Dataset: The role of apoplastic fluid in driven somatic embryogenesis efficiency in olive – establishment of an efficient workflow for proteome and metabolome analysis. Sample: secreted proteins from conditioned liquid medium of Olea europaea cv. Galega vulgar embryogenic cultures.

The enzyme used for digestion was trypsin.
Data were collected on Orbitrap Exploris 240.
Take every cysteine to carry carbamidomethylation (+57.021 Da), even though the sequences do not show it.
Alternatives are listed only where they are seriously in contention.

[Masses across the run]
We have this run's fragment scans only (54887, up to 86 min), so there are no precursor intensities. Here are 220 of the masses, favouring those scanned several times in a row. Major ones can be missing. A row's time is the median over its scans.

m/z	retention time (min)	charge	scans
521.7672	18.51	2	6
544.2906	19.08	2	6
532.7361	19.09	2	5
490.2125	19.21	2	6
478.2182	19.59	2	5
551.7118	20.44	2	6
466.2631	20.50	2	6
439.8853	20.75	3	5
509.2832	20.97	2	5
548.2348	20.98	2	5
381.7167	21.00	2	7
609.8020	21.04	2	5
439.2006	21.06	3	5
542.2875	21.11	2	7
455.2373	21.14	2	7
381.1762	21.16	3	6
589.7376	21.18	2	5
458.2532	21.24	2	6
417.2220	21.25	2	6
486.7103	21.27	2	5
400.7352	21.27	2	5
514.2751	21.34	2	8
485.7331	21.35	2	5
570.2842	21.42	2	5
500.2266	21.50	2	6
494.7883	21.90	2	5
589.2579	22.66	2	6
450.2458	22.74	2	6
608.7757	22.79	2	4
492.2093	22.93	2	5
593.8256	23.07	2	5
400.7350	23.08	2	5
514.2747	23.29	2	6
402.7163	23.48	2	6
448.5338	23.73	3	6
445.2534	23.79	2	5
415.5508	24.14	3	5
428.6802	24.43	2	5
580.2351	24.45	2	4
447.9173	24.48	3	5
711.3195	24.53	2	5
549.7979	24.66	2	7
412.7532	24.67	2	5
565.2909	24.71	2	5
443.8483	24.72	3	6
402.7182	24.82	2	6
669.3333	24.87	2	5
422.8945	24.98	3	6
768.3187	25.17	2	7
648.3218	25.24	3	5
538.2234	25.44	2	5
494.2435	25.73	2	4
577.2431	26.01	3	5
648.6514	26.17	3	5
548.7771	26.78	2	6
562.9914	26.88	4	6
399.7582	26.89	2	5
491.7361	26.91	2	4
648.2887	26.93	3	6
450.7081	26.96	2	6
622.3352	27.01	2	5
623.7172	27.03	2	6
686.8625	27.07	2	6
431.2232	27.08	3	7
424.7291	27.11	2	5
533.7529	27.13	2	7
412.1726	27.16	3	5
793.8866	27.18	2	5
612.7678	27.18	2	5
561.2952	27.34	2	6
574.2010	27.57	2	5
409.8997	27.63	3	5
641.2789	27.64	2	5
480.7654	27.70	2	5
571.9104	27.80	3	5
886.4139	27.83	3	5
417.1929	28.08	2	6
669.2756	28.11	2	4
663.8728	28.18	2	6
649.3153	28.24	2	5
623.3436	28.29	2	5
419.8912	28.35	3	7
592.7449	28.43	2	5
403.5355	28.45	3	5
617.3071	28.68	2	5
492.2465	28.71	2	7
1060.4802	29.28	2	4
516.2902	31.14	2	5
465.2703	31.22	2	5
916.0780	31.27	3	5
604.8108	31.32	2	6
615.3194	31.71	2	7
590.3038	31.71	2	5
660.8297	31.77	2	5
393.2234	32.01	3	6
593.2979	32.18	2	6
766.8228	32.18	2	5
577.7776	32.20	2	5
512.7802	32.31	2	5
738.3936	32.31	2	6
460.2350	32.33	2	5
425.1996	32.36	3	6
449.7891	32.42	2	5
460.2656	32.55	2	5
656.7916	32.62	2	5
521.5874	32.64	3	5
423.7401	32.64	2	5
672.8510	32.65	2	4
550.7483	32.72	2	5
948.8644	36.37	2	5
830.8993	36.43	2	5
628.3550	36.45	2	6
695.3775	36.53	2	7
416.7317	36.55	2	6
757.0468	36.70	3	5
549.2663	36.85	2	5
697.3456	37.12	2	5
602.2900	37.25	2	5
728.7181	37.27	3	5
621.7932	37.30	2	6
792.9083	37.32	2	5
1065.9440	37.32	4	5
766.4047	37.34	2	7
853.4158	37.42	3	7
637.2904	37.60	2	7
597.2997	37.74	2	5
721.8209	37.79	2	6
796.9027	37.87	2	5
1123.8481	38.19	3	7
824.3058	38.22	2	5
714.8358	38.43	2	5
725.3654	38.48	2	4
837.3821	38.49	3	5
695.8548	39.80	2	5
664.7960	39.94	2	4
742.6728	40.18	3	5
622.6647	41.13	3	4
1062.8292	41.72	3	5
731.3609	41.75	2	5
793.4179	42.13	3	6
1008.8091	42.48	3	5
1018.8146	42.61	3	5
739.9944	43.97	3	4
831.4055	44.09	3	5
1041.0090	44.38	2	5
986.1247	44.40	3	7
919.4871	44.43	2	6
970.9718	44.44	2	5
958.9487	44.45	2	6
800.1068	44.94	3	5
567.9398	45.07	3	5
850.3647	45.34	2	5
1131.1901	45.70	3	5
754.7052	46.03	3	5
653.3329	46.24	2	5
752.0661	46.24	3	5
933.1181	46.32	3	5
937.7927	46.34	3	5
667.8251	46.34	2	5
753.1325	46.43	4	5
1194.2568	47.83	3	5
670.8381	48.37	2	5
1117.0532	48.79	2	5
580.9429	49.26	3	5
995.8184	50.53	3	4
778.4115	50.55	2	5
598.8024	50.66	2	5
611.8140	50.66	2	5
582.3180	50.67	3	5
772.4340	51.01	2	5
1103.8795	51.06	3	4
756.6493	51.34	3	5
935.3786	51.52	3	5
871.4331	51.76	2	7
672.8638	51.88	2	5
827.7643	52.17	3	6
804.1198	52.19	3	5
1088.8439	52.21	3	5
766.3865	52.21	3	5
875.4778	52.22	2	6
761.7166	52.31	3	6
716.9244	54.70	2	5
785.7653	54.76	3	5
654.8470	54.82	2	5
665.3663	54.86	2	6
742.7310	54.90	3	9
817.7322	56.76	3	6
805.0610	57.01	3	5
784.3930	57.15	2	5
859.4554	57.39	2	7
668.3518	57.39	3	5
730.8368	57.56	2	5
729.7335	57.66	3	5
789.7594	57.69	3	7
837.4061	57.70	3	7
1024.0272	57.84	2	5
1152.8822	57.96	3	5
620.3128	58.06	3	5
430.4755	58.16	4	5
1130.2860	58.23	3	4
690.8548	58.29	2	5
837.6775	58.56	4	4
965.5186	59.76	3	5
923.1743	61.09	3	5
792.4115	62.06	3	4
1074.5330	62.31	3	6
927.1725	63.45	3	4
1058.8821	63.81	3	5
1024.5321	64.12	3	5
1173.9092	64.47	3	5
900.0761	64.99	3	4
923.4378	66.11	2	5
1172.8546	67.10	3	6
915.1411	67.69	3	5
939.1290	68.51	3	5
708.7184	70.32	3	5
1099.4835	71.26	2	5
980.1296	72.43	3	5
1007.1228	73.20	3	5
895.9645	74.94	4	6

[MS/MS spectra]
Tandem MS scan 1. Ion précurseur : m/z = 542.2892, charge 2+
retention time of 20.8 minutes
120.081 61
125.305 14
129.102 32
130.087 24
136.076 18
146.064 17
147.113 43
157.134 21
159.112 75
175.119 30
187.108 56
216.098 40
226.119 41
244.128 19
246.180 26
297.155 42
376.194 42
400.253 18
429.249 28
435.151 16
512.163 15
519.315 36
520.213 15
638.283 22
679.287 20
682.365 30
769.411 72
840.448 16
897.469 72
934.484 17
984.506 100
Sequence: VSGASYSSVVK (prob. 99%)
Protein: Uncharacterized protein (OLEA9_A088712, A0A8S0TJM6)
Peaks accounted for: 129.102 -> y1-H2O, 130.087 -> y1-NH3, 136.076 -> imm Y, 147.113 -> y1, 159.112 -> a2, 187.108 -> b2, 216.098 -> internal SGA, 226.119 -> b3-H2O, 244.128 -> b3, 246.180 -> y2, 297.155 -> b4-H2O, 519.315 -> y5, 769.411 -> y7, 840.448 -> y8, 897.469 -> y9, 984.506 -> y10

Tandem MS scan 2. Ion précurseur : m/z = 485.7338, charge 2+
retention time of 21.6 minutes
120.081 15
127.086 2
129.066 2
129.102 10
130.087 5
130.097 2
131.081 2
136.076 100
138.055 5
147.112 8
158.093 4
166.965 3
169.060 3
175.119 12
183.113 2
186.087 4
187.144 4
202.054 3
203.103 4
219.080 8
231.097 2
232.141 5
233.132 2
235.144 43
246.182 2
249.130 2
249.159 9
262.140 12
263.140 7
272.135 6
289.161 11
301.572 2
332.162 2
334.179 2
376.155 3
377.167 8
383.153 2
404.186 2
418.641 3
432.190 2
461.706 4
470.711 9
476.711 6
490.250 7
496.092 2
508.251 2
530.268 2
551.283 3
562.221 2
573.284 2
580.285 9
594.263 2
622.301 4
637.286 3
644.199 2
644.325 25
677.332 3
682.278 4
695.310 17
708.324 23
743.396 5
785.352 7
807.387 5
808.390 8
Sequence: YVAM(+15.99)IDDK (prob. 99%)
Protein: Alpha-amylase (OLEA9_A107888, A0A8S0PKP6)
Peaks accounted for: 129.102 -> y1-H2O, 130.087 -> y1-NH3, 136.076 -> imm Y, 147.112 -> y1, 219.080 -> internal AM(+15.99), 235.144 -> a2, 262.140 -> y2, 263.140 -> b2, 332.162 -> internal AM(+15.99)I, 334.179 -> b3, 376.155 -> internal M(+15.99)ID, 377.167 -> y3, 490.250 -> y4, 573.284 -> y5-CH4SO, 637.286 -> y5, 644.325 -> y6-CH4SO, 708.324 -> y6, 743.396 -> y7-CH4SO, 807.387 -> y7

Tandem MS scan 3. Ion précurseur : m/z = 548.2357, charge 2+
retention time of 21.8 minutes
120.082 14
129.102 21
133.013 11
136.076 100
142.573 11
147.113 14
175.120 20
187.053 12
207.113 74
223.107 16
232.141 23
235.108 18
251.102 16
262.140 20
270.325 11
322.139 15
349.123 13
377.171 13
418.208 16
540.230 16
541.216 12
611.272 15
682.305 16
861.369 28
Sequence: AYSYAYDDK (prob. 99%)
Protein: Thaumatin-like protein (OLEA9_A078803, A0A8S0PZR7)
Peaks accounted for: 129.102 -> y1-H2O, 136.076 -> imm Y, 147.113 -> y1, 207.113 -> a2, 223.107 -> internal YS-CO, 235.108 -> b2, 251.102 -> internal YS, 262.140 -> y2, 322.139 -> b3, 377.171 -> y3, 540.230 -> y4, 611.272 -> y5, 861.369 -> y7

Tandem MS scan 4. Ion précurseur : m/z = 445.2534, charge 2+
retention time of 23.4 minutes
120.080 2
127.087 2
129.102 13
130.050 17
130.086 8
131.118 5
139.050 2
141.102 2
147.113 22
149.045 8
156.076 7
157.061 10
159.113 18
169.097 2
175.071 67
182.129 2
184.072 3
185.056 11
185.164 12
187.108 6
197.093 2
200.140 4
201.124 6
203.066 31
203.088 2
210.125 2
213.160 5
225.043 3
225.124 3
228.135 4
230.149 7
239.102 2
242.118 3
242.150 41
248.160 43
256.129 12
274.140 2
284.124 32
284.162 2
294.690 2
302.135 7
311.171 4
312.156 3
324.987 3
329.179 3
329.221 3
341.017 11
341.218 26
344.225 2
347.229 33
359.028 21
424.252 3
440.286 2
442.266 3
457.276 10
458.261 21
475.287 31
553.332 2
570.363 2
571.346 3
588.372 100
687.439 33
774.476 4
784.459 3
Sequence: DSVLQVTK (prob. 99%)
Protein: Early nodulin 1 (OLEA9_A119526, A0A8S0V2S5)
Peaks accounted for: 129.102 -> y1-H2O, 130.086 -> y1-NH3, 147.113 -> y1, 159.113 -> internal SV-CO, 169.097 -> internal SV-H2O, 175.071 -> a2, 185.056 -> b2-H2O, 185.164 -> internal VL-CO, 187.108 -> internal SV, 200.140 -> internal QV-CO, 201.124 -> internal VT, 203.066 -> b2, 213.160 -> internal VL, 228.135 -> internal QV, 230.149 -> y2-H2O, 242.150 -> internal LQ, 248.160 -> y2, 274.140 -> a3, 284.124 -> b3-H2O, 294.690 -> y5^2, 302.135 -> b3, 329.221 -> y3-H2O, 341.218 -> internal VLQ, 344.225 -> y6^2, 347.229 -> y3, 440.286 -> internal VLQV, 442.266 -> internal LQVT, 457.276 -> y4-H2O, 458.261 -> y4-NH3, 475.287 -> y4, 570.363 -> y5-H2O, 571.346 -> y5-NH3, 588.372 -> y5, 687.439 -> y6, 774.476 -> y7

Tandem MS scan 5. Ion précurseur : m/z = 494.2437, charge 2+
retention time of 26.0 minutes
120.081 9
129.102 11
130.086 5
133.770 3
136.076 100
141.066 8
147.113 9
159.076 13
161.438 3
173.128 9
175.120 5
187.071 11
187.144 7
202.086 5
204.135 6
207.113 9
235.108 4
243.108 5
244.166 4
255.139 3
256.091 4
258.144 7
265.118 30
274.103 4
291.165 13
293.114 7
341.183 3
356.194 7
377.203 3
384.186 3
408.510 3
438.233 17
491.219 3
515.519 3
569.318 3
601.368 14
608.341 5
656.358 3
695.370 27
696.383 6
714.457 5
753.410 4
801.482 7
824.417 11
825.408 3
Sequence: YESGIFSGK (prob. 99%)
Protein: Actinidain (OLEA9_A100865, A0A8S0SY79)
Peaks accounted for: 120.081 -> imm F, 129.102 -> y1-H2O, 130.086 -> y1-NH3, 136.076 -> imm Y, 147.113 -> y1, 204.135 -> y2, 207.113 -> internal FS-CO, 235.108 -> internal FS, 258.144 -> internal SGI, 265.118 -> a2, 274.103 -> internal ESG, 291.165 -> y3, 293.114 -> b2, 438.233 -> y4, 608.341 -> y6, 695.370 -> y7, 824.417 -> y8

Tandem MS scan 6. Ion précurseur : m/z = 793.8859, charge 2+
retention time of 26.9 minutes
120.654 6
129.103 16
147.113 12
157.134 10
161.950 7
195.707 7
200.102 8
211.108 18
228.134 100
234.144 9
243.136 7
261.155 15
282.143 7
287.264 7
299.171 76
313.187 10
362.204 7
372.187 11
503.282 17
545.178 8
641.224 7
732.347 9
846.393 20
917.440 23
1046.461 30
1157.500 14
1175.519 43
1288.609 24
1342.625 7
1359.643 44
Sequence: VQALEEANNDLENK (prob. 99%)
Protein: Keratin, type I cytoskeletal 9 (KRT9, P35527, Homo sapiens) (or a close relative), a common contaminant
Peaks accounted for: 129.103 -> y1-H2O, 147.113 -> y1, 200.102 -> internal QA, 211.108 -> b2-NH3, 228.134 -> b2, 243.136 -> internal LE, 261.155 -> y2, 282.143 -> b3-NH3, 299.171 -> b3, 313.187 -> internal QAL, 372.187 -> y3-H2O, 503.282 -> y4, 732.347 -> y6, 846.393 -> y7, 917.440 -> y8, 1046.461 -> y9, 1157.500 -> y10-H2O, 1175.519 -> y10, 1288.609 -> y11, 1342.625 -> y12-NH3, 1359.643 -> y12

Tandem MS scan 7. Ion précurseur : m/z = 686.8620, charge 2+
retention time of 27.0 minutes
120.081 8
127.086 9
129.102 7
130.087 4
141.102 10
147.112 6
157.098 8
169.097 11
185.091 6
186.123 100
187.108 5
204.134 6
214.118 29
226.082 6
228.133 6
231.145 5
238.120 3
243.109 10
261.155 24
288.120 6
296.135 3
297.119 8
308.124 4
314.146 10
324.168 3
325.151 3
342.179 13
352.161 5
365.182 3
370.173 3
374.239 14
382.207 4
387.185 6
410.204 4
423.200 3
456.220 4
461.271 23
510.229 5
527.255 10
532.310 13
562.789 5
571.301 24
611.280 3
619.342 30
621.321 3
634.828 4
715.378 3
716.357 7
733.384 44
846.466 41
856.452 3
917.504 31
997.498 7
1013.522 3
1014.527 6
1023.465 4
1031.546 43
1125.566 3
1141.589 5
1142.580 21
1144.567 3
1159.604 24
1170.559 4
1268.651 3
Sequence: NVQNALNSASLGGK (prob. 99%)
Protein: glucan endo-1,3-beta-D-glucosidase (OLEA9_A035282, A0A8S0Q9V1)
Peaks accounted for: 129.102 -> y1-H2O, 130.087 -> y1-NH3, 147.112 -> y1, 186.123 -> a2, 187.108 -> y2-NH3, 204.134 -> y2, 214.118 -> b2, 228.133 -> internal VQ, 243.109 -> internal QN, 261.155 -> y3, 314.146 -> internal QNA, 324.168 -> b3-H2O, 325.151 -> b3-NH3, 342.179 -> b3, 374.239 -> y4, 456.220 -> b4, 461.271 -> y5, 510.229 -> b5-NH3, 527.255 -> b5, 532.310 -> y6, 571.301 -> y12-H2O^2, 619.342 -> y7, 621.321 -> y13-NH3^2, 715.378 -> y8-H2O, 716.357 -> y8-NH3, 733.384 -> y8, 846.466 -> y9, 917.504 -> y10, 1014.527 -> y11-NH3, 1031.546 -> y11, 1141.589 -> y12-H2O, 1142.580 -> y12-NH3, 1159.604 -> y12

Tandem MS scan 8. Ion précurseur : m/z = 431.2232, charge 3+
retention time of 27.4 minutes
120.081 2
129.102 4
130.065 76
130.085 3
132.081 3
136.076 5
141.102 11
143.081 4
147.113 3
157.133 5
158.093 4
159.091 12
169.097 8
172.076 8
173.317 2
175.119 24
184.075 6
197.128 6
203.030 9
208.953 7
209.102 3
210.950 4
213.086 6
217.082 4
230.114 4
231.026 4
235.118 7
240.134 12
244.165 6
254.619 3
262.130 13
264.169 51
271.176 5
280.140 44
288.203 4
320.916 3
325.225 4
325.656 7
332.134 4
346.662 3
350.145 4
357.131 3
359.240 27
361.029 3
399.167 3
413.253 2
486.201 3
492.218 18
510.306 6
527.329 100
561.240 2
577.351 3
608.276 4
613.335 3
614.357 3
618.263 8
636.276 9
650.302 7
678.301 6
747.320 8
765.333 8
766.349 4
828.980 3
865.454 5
Sequence: AAHPDWSPAAIR (prob. 99%)
Protein: Subtilisin-like protease (OLEA9_A107347, A0A8S0TEQ9)
Peaks accounted for: 141.102 -> internal PA-CO, 143.081 -> b2, 158.093 -> y1-NH3, 159.091 -> imm W, 169.097 -> internal PA, 175.119 -> y1, 209.102 -> internal AH, 213.086 -> internal PD, 235.118 -> internal HP, 240.134 -> internal PAA, 262.130 -> b3-H2O, 264.169 -> y5^2, 271.176 -> y2-NH3, 280.140 -> b3, 288.203 -> y2, 350.145 -> internal HPD, 359.240 -> y3, 399.167 -> internal PDW, 413.253 -> y4-NH3, 486.201 -> internal PDWS, 492.218 -> b5, 510.306 -> y5-NH3, 527.329 -> y5, 614.357 -> y6, 650.302 -> a6, 678.301 -> b6, 747.320 -> b7-H2O, 765.333 -> b7

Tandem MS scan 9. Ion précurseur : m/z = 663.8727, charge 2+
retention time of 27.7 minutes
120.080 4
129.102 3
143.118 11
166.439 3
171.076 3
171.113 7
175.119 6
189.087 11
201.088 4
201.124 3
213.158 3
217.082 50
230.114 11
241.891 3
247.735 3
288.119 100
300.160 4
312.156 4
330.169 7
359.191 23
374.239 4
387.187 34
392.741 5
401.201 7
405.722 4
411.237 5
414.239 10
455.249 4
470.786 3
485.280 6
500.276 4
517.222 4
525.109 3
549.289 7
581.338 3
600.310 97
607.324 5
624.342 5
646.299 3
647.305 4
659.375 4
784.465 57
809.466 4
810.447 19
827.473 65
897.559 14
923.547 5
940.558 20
Sequence: SEAVLPANK(+43.01)GLGK (prob. 90%)
Protein: Gnk2-homologous domain-containing protein (OLEA9_A061082, A0A8S0PDB5)
Peaks accounted for: 129.102 -> y1-H2O, 143.118 -> internal AV-CO, 171.113 -> internal AV, 189.087 -> a2, 201.088 -> internal EA, 213.158 -> internal VL, 217.082 -> b2, 288.119 -> b3, 359.191 -> a4, 374.239 -> y4, 387.187 -> b4, 405.722 -> y8-NH3^2, 414.239 -> y8^2, 470.786 -> y9^2, 500.276 -> b5, 624.342 -> internal PANK(+43.01)GL, 810.447 -> y8-NH3, 827.473 -> y8, 940.558 -> y9

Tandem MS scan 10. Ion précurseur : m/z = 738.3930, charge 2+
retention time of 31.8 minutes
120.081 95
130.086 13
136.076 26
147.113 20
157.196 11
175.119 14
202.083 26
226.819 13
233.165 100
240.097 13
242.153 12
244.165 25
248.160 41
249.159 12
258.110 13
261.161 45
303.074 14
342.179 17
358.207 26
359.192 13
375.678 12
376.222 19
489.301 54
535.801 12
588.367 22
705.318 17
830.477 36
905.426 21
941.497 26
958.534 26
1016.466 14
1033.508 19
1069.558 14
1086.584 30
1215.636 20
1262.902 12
Sequence: FLEQQNQVLQTK (prob. 99%)
Protein: Keratin, type II cytoskeletal 1 (KRT1, P04264, Homo sapiens) (or a close relative), a common contaminant
Peaks accounted for: 120.081 -> imm F, 130.086 -> y1-NH3, 147.113 -> y1, 233.165 -> a2, 240.097 -> internal EQ-H2O, 248.160 -> y2, 258.110 -> internal EQ, 261.161 -> b2, 342.179 -> internal NQV, 358.207 -> y3-H2O, 359.192 -> y3-NH3, 376.222 -> y3, 489.301 -> y4, 588.367 -> y5, 830.477 -> y7, 941.497 -> y8-NH3, 958.534 -> y8, 1069.558 -> y9-NH3, 1086.584 -> y9, 1215.636 -> y10

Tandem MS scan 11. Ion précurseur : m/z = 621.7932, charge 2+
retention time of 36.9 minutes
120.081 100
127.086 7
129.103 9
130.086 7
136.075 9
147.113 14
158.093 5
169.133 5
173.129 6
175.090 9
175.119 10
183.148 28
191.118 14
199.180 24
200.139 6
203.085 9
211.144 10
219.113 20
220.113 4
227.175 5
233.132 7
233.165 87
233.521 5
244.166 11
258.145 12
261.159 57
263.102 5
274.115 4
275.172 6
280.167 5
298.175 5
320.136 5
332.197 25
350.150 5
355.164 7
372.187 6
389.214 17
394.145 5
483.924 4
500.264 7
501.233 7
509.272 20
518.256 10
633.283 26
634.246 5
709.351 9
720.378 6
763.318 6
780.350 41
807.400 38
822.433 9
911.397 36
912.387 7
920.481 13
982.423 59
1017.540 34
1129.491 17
Sequence: IFAMFDENQK (prob. 99%)
Protein: Glucan endo-1,3-beta-glucosidase, acidic-like (OLEA9_A066957, A0A8S0T8E1)
Peaks accounted for: 120.081 -> imm F, 129.103 -> y1-H2O, 130.086 -> y1-NH3, 147.113 -> y1, 175.090 -> internal AM-CO, 191.118 -> internal FA-CO, 203.085 -> internal AM, 219.113 -> internal FA, 233.165 -> a2, 258.145 -> y2-NH3, 261.159 -> b2, 263.102 -> internal FD, 275.172 -> y2, 332.197 -> b3, 350.150 -> internal FAM, 372.187 -> y3-NH3, 389.214 -> y3, 394.145 -> internal MFD, 501.233 -> y4-NH3, 518.256 -> y4, 633.283 -> y5, 763.318 -> y6-NH3, 780.350 -> y6, 911.397 -> y7, 982.423 -> y8, 1129.491 -> y9

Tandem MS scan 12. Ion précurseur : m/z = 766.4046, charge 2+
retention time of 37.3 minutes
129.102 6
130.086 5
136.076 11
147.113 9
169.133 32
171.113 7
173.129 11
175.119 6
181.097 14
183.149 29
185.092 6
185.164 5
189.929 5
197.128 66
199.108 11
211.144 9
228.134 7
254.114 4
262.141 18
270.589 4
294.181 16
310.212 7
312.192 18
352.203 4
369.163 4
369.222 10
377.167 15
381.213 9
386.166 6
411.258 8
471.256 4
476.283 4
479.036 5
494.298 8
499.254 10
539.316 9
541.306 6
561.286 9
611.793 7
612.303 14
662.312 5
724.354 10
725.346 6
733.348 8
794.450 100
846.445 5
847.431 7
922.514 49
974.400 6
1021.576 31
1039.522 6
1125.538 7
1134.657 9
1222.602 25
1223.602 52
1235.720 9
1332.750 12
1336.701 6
Sequence: VPIPSSNIYAIN(+0.98)DK (prob. 99%)
Protein: Probable 6-phosphogluconolactonase (OLEA9_A106183, A0A8S0UHM9)
Peaks accounted for: 129.102 -> y1-H2O, 130.086 -> y1-NH3, 136.076 -> imm Y, 147.113 -> y1, 169.133 -> a2, 197.128 -> b2, 262.141 -> y2, 310.212 -> b3, 377.167 -> y3, 386.166 -> internal PSSN, 476.283 -> b5-H2O, 494.298 -> b5, 499.254 -> internal PSSNI, 561.286 -> y5, 611.793 -> y11^2, 662.312 -> internal PSSNIY, 724.354 -> y6, 1125.538 -> y10, 1222.602 -> y11

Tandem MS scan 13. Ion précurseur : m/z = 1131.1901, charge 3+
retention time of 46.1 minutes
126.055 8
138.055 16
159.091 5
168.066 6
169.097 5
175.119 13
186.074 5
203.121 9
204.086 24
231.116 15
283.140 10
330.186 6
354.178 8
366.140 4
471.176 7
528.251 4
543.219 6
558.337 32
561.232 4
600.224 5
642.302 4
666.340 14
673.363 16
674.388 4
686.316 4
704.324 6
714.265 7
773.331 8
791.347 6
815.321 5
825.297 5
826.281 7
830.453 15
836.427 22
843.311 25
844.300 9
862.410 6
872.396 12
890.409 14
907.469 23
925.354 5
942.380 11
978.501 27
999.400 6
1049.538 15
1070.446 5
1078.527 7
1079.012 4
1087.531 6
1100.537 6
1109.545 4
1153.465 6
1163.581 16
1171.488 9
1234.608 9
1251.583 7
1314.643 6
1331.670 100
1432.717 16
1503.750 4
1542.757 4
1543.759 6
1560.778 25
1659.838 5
Sequence: MVVSETGWPSNGDENEVGATPANAAAYN(+0.98)GNLVR (prob. 98%)
Protein: glucan endo-1,3-beta-D-glucosidase (OLEA9_A078014, A0A8S0UNL5)
Peaks accounted for: 159.091 -> imm W, 169.097 -> internal PA, 175.119 -> y1, 203.121 -> a2, 231.116 -> b2, 283.140 -> internal PAN, 330.186 -> b3, 354.178 -> internal PANA, 528.251 -> b5-H2O, 558.337 -> y5, 600.224 -> internal PSNGDE, 666.340 -> y13^2, 673.363 -> y6, 686.316 -> b7-H2O, 704.324 -> b7, 836.427 -> y7, 862.410 -> a8, 872.396 -> b8-H2O, 890.409 -> b8, 907.469 -> y8, 978.501 -> y9, 1049.538 -> y10, 1163.581 -> y11, 1234.608 -> y12, 1251.583 -> y25^2, 1314.643 -> y13-NH3, 1331.670 -> y13, 1432.717 -> y14, 1503.750 -> y15, 1542.757 -> y16-H2O, 1543.759 -> y16-NH3, 1560.778 -> y16, 1659.838 -> y17

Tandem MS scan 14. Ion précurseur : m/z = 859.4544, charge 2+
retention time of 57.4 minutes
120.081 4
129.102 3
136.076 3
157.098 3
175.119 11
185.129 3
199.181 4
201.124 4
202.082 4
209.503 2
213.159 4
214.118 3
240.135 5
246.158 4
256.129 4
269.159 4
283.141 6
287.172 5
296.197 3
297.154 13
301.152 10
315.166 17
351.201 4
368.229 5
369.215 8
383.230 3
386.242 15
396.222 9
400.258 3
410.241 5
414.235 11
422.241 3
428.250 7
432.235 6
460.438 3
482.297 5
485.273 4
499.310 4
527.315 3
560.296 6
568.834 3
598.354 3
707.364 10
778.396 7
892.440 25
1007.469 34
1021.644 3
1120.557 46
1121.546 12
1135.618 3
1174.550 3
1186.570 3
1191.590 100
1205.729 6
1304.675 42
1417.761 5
Sequence: VGGSLIALDNAFQWAR (prob. 99%)
Protein: Probable glucan 1,3-beta-glucosidase A (OLEA9_A051307, A0A8S0TCS7)
Peaks accounted for: 120.081 -> imm F, 129.102 -> a2, 157.098 -> b2, 175.119 -> y1, 185.129 -> internal IA, 201.124 -> internal SL, 202.082 -> internal GGS, 214.118 -> b3, 246.158 -> y2, 283.141 -> b4-H2O, 301.152 -> b4, 315.166 -> internal GGSL, 386.242 -> a5, 396.222 -> b5-H2O, 414.235 -> b5, 432.235 -> y3, 527.315 -> b6, 560.296 -> y4, 598.354 -> b7, 707.364 -> y5, 778.396 -> y6, 892.440 -> y7, 1007.469 -> y8, 1120.557 -> y9, 1174.550 -> y10-NH3, 1191.590 -> y10, 1304.675 -> y11, 1417.761 -> y12

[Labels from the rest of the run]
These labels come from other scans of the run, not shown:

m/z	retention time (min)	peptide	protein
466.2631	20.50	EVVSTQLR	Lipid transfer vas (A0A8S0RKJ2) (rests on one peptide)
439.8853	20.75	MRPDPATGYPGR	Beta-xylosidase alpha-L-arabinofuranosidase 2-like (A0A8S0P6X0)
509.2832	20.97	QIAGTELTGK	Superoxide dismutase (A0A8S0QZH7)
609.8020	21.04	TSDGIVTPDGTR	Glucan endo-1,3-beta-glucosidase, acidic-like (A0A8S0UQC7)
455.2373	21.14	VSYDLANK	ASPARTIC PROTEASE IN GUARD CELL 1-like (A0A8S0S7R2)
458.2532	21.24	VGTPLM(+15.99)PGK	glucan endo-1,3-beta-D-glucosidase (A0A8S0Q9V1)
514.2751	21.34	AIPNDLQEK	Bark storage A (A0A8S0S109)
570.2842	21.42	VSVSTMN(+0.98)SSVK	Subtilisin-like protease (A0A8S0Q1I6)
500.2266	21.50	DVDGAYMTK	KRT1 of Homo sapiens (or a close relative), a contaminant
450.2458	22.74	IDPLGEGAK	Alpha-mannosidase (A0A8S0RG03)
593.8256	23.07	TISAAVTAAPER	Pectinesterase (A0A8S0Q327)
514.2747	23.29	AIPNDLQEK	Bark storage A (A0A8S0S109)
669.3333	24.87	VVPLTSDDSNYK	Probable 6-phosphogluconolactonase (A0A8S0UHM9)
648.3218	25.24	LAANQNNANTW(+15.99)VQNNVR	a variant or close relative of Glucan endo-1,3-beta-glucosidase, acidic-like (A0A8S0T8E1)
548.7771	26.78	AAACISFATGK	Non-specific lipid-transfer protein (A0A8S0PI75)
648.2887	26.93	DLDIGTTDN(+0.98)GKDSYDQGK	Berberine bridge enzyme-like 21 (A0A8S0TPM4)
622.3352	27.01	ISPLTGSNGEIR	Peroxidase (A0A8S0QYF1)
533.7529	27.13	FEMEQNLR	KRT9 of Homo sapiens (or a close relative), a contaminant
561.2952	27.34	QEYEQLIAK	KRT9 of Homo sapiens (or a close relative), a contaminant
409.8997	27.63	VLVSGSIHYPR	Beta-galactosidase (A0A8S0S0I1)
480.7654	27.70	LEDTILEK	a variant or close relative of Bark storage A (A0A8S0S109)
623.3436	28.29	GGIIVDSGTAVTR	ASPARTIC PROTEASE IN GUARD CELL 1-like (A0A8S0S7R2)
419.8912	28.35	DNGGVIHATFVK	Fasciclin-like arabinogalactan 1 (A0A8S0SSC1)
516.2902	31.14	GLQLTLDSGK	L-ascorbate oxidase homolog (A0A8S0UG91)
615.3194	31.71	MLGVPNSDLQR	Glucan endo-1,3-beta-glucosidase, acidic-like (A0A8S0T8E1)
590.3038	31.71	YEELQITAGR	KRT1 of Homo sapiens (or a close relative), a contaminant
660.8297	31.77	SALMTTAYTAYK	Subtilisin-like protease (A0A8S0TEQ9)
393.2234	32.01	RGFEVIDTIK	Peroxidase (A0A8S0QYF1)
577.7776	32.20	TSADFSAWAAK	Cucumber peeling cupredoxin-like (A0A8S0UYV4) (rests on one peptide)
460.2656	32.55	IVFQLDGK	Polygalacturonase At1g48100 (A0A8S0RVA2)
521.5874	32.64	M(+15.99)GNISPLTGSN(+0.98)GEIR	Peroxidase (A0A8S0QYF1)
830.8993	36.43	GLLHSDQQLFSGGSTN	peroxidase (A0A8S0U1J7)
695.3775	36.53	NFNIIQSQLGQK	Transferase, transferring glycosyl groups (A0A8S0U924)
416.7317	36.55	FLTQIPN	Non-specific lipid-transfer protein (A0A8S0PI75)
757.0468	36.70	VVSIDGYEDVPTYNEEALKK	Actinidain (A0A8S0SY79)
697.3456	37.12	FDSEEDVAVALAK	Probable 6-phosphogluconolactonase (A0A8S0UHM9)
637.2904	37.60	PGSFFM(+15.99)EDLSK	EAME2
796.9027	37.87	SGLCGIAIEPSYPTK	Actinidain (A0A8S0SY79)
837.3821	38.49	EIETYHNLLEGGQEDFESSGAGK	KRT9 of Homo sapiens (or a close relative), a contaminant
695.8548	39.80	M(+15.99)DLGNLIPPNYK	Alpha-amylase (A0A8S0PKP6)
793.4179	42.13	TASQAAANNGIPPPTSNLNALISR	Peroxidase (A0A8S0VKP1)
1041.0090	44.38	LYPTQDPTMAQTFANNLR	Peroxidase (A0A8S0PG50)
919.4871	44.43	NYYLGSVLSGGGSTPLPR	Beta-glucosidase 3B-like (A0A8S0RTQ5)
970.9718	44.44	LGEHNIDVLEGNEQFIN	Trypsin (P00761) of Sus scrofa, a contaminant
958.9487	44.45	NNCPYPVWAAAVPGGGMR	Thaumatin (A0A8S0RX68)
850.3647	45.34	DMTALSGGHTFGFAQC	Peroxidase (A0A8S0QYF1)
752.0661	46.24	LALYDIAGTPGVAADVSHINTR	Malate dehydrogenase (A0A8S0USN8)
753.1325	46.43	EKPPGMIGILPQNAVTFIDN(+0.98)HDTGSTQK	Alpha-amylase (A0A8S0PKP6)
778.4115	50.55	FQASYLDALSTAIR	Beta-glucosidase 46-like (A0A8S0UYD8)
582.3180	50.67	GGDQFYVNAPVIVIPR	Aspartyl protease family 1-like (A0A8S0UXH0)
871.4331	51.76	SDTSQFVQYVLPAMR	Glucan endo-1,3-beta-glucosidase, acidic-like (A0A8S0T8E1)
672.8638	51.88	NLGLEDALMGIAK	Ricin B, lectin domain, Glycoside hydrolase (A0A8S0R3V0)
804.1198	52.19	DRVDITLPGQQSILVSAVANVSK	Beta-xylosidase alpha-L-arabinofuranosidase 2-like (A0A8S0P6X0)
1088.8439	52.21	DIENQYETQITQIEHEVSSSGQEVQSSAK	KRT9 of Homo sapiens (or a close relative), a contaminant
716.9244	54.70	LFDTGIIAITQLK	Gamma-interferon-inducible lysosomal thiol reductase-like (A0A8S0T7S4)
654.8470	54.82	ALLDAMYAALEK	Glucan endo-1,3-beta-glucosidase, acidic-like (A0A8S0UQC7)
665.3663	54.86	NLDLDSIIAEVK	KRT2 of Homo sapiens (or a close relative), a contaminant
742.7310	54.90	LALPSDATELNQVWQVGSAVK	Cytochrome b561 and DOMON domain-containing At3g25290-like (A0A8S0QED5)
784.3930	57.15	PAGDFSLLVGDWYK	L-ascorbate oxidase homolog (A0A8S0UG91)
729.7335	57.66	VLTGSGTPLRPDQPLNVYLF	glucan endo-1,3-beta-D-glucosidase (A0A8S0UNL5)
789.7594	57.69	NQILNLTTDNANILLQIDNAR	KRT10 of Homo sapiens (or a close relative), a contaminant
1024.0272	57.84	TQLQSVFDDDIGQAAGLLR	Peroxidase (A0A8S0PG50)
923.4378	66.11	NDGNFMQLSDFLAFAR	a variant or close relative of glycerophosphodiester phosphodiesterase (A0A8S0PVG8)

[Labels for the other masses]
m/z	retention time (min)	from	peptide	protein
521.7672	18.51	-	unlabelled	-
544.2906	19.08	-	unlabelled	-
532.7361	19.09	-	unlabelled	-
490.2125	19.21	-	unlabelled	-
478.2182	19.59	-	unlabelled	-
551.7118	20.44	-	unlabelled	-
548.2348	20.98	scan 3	AYSYAYDDK	Thaumatin-like protein (A0A8S0PZR7)
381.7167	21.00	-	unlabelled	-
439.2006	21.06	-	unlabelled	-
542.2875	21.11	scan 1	VSGASYSSVVK	Uncharacterized protein (A0A8S0TJM6)
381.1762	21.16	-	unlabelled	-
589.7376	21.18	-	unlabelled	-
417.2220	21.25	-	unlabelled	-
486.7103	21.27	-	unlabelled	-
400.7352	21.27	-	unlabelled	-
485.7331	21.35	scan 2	YVAM(+15.99)IDDK	Alpha-amylase (A0A8S0PKP6)
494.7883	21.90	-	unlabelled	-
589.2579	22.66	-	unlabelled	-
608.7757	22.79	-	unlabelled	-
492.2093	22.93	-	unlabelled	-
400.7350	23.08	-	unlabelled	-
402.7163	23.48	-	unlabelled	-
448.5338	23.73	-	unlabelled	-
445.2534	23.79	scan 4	DSVLQVTK	Early nodulin 1 (A0A8S0V2S5)
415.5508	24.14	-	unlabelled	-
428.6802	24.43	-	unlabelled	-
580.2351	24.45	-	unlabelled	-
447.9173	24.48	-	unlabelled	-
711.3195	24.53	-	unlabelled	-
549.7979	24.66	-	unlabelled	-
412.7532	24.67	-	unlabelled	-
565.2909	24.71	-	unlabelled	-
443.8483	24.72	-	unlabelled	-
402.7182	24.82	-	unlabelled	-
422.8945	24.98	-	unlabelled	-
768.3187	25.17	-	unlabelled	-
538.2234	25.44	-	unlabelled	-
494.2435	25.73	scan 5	YESGIFSGK	Actinidain (A0A8S0SY79)
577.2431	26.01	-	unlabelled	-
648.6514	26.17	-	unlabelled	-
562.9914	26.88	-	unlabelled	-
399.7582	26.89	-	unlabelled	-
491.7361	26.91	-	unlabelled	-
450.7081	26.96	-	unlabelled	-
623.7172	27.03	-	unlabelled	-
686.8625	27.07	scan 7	NVQNALNSASLGGK	glucan endo-1,3-beta-D-glucosidase (A0A8S0Q9V1)
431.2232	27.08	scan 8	AAHPDWSPAAIR	Subtilisin-like protease (A0A8S0TEQ9)
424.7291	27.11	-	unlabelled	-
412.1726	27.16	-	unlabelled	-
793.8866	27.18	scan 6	VQALEEANNDLENK	KRT9 of Homo sapiens (or a close relative), a contaminant
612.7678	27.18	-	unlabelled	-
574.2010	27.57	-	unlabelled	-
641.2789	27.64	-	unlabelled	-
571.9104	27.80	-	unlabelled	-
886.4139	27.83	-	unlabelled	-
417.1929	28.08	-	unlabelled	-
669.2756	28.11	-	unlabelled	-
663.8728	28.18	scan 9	SEAVLPANK(+43.01)GLGK	Gnk2-homologous domain-containing protein (A0A8S0PDB5)
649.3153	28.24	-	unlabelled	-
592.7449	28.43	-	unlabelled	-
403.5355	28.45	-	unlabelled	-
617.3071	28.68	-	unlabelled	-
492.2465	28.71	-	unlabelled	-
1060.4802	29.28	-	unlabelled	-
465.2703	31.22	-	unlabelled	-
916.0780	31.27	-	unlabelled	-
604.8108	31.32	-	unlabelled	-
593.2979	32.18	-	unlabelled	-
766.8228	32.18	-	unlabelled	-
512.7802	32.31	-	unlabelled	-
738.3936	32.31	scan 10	FLEQQNQVLQTK	KRT1 of Homo sapiens (or a close relative), a contaminant
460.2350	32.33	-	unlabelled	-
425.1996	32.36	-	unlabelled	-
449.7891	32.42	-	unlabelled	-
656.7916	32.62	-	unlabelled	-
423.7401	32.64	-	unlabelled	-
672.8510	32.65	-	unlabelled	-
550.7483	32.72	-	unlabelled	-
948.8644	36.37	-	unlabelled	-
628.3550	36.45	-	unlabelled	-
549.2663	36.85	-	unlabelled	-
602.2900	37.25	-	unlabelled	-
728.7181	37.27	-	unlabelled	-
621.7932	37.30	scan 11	IFAMFDENQK	Glucan endo-1,3-beta-glucosidase, acidic-like (A0A8S0T8E1)
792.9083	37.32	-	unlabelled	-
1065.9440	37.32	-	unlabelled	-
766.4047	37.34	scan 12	VPIPSSNIYAIN(+0.98)DK	Probable 6-phosphogluconolactonase (A0A8S0UHM9)
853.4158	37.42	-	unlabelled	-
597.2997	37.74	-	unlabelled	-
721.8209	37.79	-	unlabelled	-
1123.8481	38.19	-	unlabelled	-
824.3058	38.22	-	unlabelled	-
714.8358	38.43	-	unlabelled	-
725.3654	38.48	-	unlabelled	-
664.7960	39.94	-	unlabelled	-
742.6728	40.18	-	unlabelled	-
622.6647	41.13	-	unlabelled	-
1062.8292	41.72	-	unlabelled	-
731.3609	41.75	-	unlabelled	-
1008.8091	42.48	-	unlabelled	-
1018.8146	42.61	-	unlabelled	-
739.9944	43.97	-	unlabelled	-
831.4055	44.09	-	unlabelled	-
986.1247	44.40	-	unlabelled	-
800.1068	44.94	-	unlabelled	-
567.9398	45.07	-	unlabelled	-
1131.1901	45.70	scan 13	MVVSETGWPSNGDENEVGATPANAAAYN(+0.98)GNLVR	glucan endo-1,3-beta-D-glucosidase (A0A8S0UNL5)
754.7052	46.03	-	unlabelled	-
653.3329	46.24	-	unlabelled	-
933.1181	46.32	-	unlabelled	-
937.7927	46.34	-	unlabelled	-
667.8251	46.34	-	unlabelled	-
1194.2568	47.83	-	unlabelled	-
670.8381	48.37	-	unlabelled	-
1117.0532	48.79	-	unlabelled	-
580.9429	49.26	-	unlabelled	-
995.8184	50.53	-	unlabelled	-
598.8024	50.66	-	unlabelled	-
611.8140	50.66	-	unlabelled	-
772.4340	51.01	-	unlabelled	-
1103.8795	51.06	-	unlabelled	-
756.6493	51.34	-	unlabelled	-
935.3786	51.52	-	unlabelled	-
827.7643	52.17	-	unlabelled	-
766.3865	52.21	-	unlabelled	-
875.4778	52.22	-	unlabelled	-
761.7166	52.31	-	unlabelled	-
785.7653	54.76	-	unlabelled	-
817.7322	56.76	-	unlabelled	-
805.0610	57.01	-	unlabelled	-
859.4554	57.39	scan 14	VGGSLIALDNAFQWAR	Probable glucan 1,3-beta-glucosidase A (A0A8S0TCS7)
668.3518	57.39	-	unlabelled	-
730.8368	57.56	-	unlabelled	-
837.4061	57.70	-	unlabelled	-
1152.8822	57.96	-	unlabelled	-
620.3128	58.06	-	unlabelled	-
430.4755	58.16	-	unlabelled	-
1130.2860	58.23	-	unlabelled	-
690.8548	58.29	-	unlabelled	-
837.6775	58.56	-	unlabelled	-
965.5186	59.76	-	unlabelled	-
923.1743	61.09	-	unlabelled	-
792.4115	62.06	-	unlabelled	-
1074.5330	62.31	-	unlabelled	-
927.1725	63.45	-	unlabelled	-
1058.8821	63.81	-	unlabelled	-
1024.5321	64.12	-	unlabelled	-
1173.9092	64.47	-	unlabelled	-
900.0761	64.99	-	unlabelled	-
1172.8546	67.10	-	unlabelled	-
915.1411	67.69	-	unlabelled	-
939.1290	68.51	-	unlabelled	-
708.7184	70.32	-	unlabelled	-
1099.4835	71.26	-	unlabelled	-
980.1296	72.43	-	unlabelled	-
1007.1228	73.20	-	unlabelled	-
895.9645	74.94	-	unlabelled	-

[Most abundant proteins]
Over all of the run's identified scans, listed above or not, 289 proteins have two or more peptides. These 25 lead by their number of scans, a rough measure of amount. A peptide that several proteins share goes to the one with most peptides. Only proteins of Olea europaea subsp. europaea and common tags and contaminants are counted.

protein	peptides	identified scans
PRp27-like protein (OLEA9_A082513, I6ZPI0)	40	595
Glucan endo-1,3-beta-glucosidase, acidic-like (OLEA9_A066957, A0A8S0T8E1)	59	446
Alpha-amylase (OLEA9_A107888, A0A8S0PKP6)	38	431
Basic 7S globulin-like (OLEA9_A000462, A0A8S0VLB5)	48	348
Peroxidase (OLEA9_A000398, A0A8S0QYF1)	52	320
Peroxidase (OLEA9_A080479, A0A8S0PG50)	34	265
Beta-xylosidase alpha-L-arabinofuranosidase 2-like (OLEA9_A062204, A0A8S0P6X0)	42	185
Probable 6-phosphogluconolactonase (OLEA9_A106183, A0A8S0UHM9)	18	145
Gnk2-homologous domain-containing protein (OLEA9_A061082, A0A8S0PDB5)	33	144
Keratin, type II cytoskeletal 1 (KRT1, P04264, Homo sapiens), a common contaminant	35	143
glucan endo-1,3-beta-D-glucosidase (OLEA9_A035282, A0A8S0Q9V1)	19	126
glucan endo-1,3-beta-D-glucosidase (OLEA9_A078014, A0A8S0UNL5)	40	123
peroxidase (OLEA9_A024386, A0A8S0U1J7)	26	122
chitinase (OLEA9_A010255, A0A8S0U4B5)	3	114
Fasciclin-like arabinogalactan 1 (OLEA9_A015667, A0A8S0SSC1)	21	111
Bark storage A (OLEA9_A019859, A0A8S0S109)	19	106
Thaumatin-like protein (E3SU11)	14	105
Berberine bridge enzyme-like 21 (OLEA9_A087760, A0A8S0TPM4)	24	96
Keratin, type I cytoskeletal 9 (KRT9, P35527, Homo sapiens), a common contaminant	29	95
Keratin, type I cytoskeletal 10 (KRT10, P13645, Homo sapiens), a common contaminant	29	79
Germin 2-1 isoform X1 (OLEA9_A104942, A0A8S0QK06)	21	76
ASPARTIC PROTEASE IN GUARD CELL 1-like (OLEA9_A087094, A0A8S0S7R2)	22	61
AB hydrolase-1 domain-containing protein (OLEA9_A059030, A0A8S0R9R4)	18	61
Probable glucan 1,3-beta-glucosidase A (OLEA9_A051307, A0A8S0TCS7)	29	59
Glucan endo-1,3-beta-glucosidase, acidic-like (OLEA9_A106246, A0A8S0UQC7)	17	55